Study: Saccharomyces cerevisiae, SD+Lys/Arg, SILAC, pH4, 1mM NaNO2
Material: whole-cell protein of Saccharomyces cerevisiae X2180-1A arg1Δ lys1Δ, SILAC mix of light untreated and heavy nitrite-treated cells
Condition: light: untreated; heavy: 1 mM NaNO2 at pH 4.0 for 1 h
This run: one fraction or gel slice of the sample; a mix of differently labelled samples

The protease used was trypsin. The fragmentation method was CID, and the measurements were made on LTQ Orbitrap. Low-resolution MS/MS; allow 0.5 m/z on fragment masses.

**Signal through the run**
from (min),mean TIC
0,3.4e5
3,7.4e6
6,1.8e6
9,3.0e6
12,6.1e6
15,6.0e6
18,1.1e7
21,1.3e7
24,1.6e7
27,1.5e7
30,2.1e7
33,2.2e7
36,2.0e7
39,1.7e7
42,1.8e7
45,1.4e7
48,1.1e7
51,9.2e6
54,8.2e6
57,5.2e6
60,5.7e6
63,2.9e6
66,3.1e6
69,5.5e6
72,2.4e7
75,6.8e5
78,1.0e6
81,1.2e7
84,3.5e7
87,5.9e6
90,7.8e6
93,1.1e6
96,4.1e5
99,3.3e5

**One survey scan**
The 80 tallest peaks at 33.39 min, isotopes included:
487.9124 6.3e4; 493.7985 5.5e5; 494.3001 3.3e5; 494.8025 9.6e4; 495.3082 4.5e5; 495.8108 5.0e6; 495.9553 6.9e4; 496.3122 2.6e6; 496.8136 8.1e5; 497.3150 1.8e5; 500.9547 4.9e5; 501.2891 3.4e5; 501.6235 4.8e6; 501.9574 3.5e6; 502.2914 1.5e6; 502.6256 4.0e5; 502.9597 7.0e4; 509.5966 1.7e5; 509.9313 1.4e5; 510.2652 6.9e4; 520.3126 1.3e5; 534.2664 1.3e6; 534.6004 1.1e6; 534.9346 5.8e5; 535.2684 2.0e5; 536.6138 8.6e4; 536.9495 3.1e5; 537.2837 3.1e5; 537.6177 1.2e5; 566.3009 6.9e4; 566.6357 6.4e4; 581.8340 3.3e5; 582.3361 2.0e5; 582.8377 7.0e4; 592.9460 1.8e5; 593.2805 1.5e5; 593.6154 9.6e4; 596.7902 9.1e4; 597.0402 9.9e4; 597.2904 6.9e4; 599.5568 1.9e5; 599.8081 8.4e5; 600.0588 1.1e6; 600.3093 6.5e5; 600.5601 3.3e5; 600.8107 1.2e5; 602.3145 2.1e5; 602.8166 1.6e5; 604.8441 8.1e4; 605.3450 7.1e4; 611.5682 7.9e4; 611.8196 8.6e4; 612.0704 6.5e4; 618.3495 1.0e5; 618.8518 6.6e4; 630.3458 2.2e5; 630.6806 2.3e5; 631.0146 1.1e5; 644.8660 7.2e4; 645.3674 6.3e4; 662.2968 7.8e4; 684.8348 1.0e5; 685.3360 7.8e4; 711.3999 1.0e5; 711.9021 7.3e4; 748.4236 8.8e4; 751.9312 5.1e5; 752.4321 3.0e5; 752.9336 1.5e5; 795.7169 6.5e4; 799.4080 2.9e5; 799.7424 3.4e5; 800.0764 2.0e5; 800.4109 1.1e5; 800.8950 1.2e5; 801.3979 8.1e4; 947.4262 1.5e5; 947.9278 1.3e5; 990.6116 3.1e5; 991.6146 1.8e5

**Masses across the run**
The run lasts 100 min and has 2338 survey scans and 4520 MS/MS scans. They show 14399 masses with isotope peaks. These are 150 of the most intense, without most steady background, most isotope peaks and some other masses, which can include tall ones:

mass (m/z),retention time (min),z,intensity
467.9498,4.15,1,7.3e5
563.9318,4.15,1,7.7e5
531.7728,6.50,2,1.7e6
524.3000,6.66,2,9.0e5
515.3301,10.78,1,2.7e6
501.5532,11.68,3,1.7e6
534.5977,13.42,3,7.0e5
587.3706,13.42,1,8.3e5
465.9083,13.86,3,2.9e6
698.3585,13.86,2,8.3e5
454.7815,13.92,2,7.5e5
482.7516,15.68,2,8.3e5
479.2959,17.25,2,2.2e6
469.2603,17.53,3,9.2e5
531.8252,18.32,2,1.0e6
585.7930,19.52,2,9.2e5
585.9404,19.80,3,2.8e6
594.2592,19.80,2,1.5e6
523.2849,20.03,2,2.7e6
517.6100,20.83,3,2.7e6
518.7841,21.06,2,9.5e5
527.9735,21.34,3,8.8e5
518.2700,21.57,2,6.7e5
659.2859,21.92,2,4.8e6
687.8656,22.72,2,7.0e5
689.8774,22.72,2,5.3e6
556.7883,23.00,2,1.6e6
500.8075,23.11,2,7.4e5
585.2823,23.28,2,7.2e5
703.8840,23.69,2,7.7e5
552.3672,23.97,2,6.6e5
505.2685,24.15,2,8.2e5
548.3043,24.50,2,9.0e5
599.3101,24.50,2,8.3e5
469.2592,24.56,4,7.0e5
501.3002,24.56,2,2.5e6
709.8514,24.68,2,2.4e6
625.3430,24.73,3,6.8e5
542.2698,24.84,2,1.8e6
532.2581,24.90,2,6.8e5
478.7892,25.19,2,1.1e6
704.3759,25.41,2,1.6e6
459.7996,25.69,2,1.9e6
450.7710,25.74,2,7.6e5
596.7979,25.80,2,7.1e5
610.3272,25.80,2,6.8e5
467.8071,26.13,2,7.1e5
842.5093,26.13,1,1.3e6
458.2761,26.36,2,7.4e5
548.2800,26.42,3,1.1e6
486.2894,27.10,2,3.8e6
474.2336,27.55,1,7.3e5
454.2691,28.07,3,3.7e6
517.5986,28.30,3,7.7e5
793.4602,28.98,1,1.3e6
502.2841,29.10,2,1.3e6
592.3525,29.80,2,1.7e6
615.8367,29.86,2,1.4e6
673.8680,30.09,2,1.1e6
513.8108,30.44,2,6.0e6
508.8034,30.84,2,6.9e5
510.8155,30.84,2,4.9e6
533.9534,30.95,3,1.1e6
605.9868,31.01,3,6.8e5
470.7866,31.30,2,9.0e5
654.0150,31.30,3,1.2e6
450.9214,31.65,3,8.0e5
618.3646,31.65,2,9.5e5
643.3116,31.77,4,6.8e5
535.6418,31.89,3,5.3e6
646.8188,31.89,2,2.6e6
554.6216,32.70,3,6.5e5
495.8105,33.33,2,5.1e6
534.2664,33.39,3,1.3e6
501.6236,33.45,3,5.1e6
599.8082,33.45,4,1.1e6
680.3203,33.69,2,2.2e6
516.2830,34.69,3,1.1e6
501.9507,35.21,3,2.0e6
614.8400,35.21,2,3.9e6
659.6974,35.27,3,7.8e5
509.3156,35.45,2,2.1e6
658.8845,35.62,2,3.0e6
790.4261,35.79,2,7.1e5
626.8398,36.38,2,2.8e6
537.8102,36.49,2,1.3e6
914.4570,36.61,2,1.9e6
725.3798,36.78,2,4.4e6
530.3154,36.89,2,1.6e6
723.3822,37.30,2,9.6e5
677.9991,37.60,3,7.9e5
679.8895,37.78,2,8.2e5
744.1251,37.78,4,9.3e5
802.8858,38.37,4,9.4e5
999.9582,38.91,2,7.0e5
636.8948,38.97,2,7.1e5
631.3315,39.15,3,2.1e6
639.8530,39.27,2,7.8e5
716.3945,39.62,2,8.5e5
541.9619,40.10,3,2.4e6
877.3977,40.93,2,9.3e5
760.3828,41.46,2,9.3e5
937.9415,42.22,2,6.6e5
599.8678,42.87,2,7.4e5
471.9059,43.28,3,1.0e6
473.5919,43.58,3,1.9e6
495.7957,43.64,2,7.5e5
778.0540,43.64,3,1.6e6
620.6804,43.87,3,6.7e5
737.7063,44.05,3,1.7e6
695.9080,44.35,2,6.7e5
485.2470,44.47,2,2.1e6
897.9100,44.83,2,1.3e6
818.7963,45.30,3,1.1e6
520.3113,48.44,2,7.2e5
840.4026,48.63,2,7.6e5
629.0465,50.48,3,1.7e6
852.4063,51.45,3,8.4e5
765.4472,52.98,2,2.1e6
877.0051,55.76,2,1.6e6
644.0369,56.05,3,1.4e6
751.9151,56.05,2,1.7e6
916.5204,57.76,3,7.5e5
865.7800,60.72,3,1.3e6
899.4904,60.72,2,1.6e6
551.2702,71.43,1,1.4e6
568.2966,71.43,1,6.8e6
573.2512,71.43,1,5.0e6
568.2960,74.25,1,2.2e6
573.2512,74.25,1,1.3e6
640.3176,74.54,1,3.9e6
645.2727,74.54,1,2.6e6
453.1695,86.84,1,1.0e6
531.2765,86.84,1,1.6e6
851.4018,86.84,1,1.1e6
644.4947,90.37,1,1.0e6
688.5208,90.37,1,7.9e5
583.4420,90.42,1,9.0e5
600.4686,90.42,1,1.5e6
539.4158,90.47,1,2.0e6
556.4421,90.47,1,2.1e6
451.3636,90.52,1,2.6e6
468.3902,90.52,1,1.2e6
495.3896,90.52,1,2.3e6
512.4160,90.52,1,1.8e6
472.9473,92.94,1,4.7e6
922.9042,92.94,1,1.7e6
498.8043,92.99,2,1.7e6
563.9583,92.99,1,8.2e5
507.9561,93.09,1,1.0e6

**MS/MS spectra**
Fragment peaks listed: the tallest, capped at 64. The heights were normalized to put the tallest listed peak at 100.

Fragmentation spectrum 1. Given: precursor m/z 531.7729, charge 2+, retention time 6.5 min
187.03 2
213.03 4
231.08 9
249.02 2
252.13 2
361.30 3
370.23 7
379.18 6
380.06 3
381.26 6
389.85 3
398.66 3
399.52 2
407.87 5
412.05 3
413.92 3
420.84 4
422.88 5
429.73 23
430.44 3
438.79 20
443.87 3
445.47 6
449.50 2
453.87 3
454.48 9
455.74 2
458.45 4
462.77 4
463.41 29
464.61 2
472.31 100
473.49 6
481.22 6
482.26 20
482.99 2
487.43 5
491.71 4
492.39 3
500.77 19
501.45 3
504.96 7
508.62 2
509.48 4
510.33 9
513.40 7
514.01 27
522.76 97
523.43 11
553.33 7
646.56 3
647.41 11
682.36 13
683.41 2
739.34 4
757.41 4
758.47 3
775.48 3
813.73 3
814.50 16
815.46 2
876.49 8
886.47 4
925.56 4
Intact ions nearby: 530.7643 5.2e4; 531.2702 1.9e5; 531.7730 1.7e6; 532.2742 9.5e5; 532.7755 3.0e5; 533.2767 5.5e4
Annotation: b8++ at 472.31; parent-H2O++ at 522.76; b8-H2O++ at 463.41; y7-H2O++ at 429.73; y7++ at 438.79; y8++ at 482.26; b7+ at 814.50; b6+ at 682.36; y5+ at 647.41; y4+ at 510.33; y2-H2O+ at 231.08; y7+ at 876.49; b5+ at 553.33; y3+ at 381.26; y6-H2O+ at 757.41; b8-H2O+ at 925.56; y4-H2O+ at 492.39; y6+ at 775.48; b7+ isotope at 815.46; b6+ isotope at 683.41
Top candidate: VSTQHEK[Label:2H(4)]ET
ID confidence: near certain, 99%
Source protein: Plasma membrane ATPase 1 (PMA1, P05030)

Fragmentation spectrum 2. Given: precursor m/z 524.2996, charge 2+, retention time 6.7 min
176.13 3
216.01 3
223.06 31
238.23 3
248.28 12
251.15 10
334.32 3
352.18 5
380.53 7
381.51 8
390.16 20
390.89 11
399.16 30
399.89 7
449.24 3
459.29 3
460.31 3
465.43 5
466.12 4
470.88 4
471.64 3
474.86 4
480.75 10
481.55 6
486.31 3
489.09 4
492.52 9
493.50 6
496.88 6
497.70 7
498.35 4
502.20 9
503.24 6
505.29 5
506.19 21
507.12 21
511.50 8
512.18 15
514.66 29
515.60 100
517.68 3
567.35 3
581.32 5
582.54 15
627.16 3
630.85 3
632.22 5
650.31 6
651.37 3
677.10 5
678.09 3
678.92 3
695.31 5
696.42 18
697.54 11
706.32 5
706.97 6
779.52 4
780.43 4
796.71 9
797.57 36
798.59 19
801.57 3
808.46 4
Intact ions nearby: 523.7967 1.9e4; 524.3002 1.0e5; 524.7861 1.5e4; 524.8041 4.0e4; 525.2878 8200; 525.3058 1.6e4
Annotation: parent-H2O++ at 515.60; y7+ at 797.57; a2+ at 223.06; y7++ at 399.16; y7+ isotope at 798.59; y6+ at 696.42; y5+ at 582.54; y2+ at 248.28; b2+ at 251.15; b6-H2O+ at 650.31; b3+ at 352.18; y7-H2O+ at 779.52; b4-NH3+ at 449.24; b5+ at 567.35
Top candidate: SYTNTTK[Label:2H(4)]PK[Label:2H(4)]
ID confidence: near certain, 99%
Source protein: Transposon Ty1-DR6 Gag polyprotein (TY1A-DR6, P0CX70) (or a close relative)

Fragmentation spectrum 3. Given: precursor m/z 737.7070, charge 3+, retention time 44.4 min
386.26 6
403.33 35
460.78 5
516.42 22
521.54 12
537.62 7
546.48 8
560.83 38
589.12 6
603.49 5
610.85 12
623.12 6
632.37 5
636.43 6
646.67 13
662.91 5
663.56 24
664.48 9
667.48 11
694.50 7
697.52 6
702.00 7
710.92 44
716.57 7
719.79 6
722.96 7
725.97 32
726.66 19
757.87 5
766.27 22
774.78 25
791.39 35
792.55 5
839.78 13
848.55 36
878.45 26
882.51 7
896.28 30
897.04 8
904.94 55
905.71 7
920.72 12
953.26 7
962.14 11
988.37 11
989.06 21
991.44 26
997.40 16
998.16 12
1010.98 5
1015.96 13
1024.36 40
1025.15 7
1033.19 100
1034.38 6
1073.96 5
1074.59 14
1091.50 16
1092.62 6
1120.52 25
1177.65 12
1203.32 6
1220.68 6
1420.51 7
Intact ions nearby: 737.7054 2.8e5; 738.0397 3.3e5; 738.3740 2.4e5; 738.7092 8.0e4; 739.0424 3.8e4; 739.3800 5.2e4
Annotation: b19++ at 1033.19; b16++ at 904.94; b13++ at 710.92; b10++ at 560.83; b15++ at 848.55; y7+ at 791.39; y4+ at 403.33; b9+ at 991.44; b8+ at 878.45; b14++ or y14++ at 774.78; b10+ at 1120.52; y6+ at 663.56; y5+ at 516.42; b18++ at 997.40; y10+ at 1091.50; y10-NH3+ at 1074.59; b12++ at 646.67; b15-H2O++ or b15-NH3++ at 839.78; b11+ at 1177.65; y11++ at 610.85; y8+ at 920.72; y12++ at 667.48; b17++ at 962.14; y10++ at 546.48; b13+ at 1420.51; b13-H2O++ at 702.00; y4-NH3+ at 386.26; y10+ isotope at 1092.62; y11+ at 1220.68; a6+ at 636.43; y7+ isotope at 792.55; y8++ at 460.78
Top candidate: LGEHNIDVLEGNEQFINAAK
ID confidence: near certain, 99%
Source protein: Trypsin (P00761, Sus scrofa), a common contaminant

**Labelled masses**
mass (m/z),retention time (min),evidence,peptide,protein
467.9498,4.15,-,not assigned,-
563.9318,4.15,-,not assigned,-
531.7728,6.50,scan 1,VSTQHEK[Label:2H(4)]ET,PMA1
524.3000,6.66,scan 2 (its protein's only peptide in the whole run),SYTNTTK[Label:2H(4)]PK[Label:2H(4)],TY1A-DR6 (or a close relative) (rests on one peptide)
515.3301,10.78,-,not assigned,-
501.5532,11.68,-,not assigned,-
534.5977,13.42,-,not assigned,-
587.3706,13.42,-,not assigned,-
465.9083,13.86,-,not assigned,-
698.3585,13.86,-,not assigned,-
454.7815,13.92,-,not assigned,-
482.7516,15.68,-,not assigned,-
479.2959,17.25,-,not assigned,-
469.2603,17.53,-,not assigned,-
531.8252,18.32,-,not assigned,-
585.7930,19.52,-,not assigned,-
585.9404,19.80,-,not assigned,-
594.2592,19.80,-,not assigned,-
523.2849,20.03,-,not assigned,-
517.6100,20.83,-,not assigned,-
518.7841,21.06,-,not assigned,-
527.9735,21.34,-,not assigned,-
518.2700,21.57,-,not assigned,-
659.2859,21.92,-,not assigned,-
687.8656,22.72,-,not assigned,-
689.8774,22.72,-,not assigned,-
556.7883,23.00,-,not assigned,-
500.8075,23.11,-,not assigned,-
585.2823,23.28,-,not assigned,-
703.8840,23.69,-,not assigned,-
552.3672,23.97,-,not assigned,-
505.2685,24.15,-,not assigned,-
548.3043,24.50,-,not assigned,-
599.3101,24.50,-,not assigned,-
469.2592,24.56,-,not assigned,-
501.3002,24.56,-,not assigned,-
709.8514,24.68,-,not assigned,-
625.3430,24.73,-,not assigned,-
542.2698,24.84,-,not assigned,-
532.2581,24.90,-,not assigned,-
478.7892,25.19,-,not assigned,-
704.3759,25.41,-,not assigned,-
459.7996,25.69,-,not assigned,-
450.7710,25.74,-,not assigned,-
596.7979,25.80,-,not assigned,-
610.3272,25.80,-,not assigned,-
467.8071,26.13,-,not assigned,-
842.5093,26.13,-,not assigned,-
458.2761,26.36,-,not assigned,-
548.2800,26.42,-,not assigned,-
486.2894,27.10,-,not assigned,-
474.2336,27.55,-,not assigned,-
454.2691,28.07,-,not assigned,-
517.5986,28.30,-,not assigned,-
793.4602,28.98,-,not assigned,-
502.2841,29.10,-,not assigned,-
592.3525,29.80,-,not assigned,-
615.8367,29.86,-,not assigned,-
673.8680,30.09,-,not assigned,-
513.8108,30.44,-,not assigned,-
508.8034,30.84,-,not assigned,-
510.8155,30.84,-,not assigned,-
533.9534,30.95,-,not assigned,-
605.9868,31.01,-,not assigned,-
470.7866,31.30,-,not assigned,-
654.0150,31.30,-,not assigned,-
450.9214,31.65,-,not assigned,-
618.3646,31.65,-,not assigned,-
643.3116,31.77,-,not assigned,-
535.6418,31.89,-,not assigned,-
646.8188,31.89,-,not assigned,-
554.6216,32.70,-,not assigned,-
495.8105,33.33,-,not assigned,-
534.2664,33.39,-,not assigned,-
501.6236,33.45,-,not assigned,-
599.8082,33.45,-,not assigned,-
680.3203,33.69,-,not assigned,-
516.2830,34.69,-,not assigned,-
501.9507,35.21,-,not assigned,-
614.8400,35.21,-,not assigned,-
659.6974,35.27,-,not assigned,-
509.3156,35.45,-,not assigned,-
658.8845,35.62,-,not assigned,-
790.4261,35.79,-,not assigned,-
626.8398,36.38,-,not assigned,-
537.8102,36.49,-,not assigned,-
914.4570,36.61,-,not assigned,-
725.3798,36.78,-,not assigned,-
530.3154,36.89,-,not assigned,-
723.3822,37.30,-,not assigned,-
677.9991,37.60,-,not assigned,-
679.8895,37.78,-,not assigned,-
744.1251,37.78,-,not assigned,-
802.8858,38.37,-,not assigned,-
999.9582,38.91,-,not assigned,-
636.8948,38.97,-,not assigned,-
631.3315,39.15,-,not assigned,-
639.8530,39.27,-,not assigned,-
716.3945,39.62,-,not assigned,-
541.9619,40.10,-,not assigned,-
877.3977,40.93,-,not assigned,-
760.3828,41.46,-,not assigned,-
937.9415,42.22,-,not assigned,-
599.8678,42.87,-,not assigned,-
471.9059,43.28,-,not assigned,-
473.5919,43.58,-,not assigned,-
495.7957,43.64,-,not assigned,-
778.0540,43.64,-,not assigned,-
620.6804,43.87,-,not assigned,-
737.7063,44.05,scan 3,LGEHNIDVLEGNEQFINAAK,"Trypsin (P00761) of Sus scrofa, a contaminant"
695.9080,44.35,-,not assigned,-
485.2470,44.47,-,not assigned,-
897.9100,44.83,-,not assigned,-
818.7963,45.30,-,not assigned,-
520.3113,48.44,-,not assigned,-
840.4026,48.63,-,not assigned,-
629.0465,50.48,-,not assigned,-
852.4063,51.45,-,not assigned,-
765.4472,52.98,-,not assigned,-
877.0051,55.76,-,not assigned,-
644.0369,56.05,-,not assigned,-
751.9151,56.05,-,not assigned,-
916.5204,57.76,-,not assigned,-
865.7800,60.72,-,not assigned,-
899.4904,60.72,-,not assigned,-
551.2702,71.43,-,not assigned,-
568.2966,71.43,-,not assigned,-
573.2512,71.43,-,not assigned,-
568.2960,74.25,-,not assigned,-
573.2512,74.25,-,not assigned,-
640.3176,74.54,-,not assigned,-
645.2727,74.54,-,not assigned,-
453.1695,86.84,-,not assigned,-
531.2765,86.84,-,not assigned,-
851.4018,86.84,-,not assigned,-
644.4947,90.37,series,"probably a PEG-type polymer or detergent, one of a series 44.026 Da apart in neutral mass",-
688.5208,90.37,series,"probably a PEG-type polymer or detergent, one of a series 44.026 Da apart in neutral mass",-
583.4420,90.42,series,"probably a PEG-type polymer or detergent, one of a series 44.026 Da apart in neutral mass",-
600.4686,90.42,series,"probably a PEG-type polymer or detergent, one of a series 44.026 Da apart in neutral mass",-
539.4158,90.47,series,"probably a PEG-type polymer or detergent, one of a series 44.026 Da apart in neutral mass",-
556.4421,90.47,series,"probably a PEG-type polymer or detergent, one of a series 44.026 Da apart in neutral mass",-
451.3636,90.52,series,"probably a PEG-type polymer or detergent, one of a series 44.026 Da apart in neutral mass",-
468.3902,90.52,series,"probably a PEG-type polymer or detergent, one of a series 44.026 Da apart in neutral mass",-
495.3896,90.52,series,"probably a PEG-type polymer or detergent, one of a series 44.026 Da apart in neutral mass",-
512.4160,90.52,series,"probably a PEG-type polymer or detergent, one of a series 44.026 Da apart in neutral mass",-
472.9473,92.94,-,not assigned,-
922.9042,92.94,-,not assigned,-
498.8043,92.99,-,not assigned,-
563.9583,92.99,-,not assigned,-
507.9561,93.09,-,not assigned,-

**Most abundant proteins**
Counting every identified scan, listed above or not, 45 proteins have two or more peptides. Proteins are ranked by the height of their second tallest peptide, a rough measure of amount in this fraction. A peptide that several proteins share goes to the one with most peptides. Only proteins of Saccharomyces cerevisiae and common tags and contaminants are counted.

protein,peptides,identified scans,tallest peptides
"Cell wall protein ECM33 (ECM33, P38248)",4,8,2.4e6 1.6e6 1.3e5
"1,3-beta-glucanosyltransferase GAS1 (GAS1, P22146)",6,9,1.6e6 1.3e6 2.3e5
"Pyruvate decarboxylase isozyme 1 (PDC1, P06169)",5,6,4.3e5 4.1e5 3.0e5
"Probable 1,3-beta-glucanosyltransferase GAS3 (GAS3, Q03655)",7,8,4.9e5 3.4e5 2.9e5
"Urea amidolyase (DUR1,2, P32528)",14,15,3.5e5 3.0e5 2.9e5
"Congo red hypersensitive protein 2 (UTR2, P32623)",2,2,3.9e5 3.0e5
"Sulfite reductase [NADPH] flavoprotein component (MET10, P39692)",8,11,4.0e5 2.8e5 2.5e5
"Pyruvate kinase 1 (CDC19, P00549)",3,4,5.5e6 2.6e5 2.0e4
"Sulfite reductase [NADPH] subunit beta (MET5, P47169)",10,14,4.2e5 2.5e5 2.1e5
"Albumin (ALB, P02769, Bos taurus), a common contaminant",5,5,2.5e5 2.5e5 1.4e5
"Elongation factor 1-alpha (TEF1, P02994)",4,4,2.1e5 2.1e5 1.8e5
"1,3-beta-glucanosyltransferase GAS5 (GAS5, Q08193)",5,10,1.1e6 1.9e5 1.3e5
"Multifunctional protein URA2 (URA2, P07259)",4,4,2.2e5 1.7e5 1.4e5
"Fatty acid synthase subunit beta (FAS1, P07149)",9,13,2.1e5 1.6e5 1.2e5
"Actin cytoskeleton-regulatory complex protein PAN1 (PAN1, P32521)",10,10,1.9e5 1.6e5 7.5e4
"Plasma membrane ATPase 1 (PMA1, P05030)",6,7,1.7e6 1.6e5 1.4e5
"Elongation factor 3A (YEF3, P16521)",6,9,1.9e5 1.5e5 9.7e4
"RNA polymerase II degradation factor 1 (DEF1, P35732)",5,6,6.6e5 1.5e5 1.4e5
"Pentafunctional AROM polypeptide (ARO1, P08566)",4,4,1.8e5 1.4e5 9.2e4
"Lysophospholipase 1 (PLB1, P39105)",2,2,1.8e5 1.3e5
"Fatty acid synthase subunit alpha (FAS2, P19097)",4,5,4.9e5 1.2e5 1.0e5
"Probable family 17 glucosidase SCW4 (SCW4, P53334)",3,4,1.6e5 1.2e5 4.9e4
"Carbamoyl phosphate synthase arginine-specific large chain (CPA2, P03965)",7,7,4.1e5 1.1e5 8.8e4
"Nucleoporin NUP1 (NUP1, P20676)",3,3,1.1e5 9.8e4 3.7e4
"Pyruvate carboxylase 2 (PYC2, P32327)",2,2,1.8e5 9.8e4
"Homocysteine/cysteine synthase (MET17, P06106)",3,3,3.3e5 9.3e4 7.2e4
"Verprolin (VRP1, P37370)",4,4,1.1e5 9.1e4 5.5e4
"Eukaryotic initiation factor 4F subunit p150 (TIF4631, P39935)",5,6,1.5e5 8.9e4 5.4e4
"5-methyltetrahydropteroyltriglutamate--homocysteine methyltransferase (MET6, P05694)",4,6,1.1e5 8.1e4 5.3e4
"Protein SCP160 (SCP160, P06105)",3,3,2.9e5 7.9e4 5.9e4
"Clathrin heavy chain (CHC1, P22137)",2,2,1.2e5 7.3e4
"Aminopeptidase Y (APE3, P37302)",4,4,6.8e4 5.9e4 1.7e4
"Protein HBT1 (HBT1, Q07653)",2,2,9.7e4 5.4e4
"Leucine--tRNA ligase, cytoplasmic (CDC60, P26637)",2,2,1.5e5 5.4e4
"Glutamate synthase [NADH] (GLT1, Q12680)",2,2,1.1e5 4.9e4
"Acetyl-CoA carboxylase (ACC1, Q00955)",3,3,6.9e4 4.8e4 4.4e4
"Eukaryotic translation initiation factor 5B (FUN12, P39730)",3,3,3.3e5 4.2e4 1.6e4
"Small ribosomal subunit protein uS3 (RPS3, P05750)",3,3,4.9e4 3.4e4 1.6e4
"DNA-directed RNA polymerase I subunit RPA190 (RPA190, P10964)",2,2,1.2e5 3.4e4
"Acid phosphatase PHO12 (PHO12, P38693) (or a close relative)",3,3,9.0e4 3.1e4 0
"Importin subunit beta-4 (KAP123, P40069)",2,2,3.7e4 3.1e4
"Endoplasmic reticulum transmembrane helix translocase (SPF1, P39986)",2,2,1.1e5 2.6e4
"Bud site selection protein 14 (BUD14, P27637)",2,2,7.6e4 2.1e4
"Homoaconitase, mitochondrial (LYS4, P49367)",2,2,6.9e4 2.1e4
"Trypsin (P00761, Sus scrofa), a common contaminant",2,4,1.7e6 0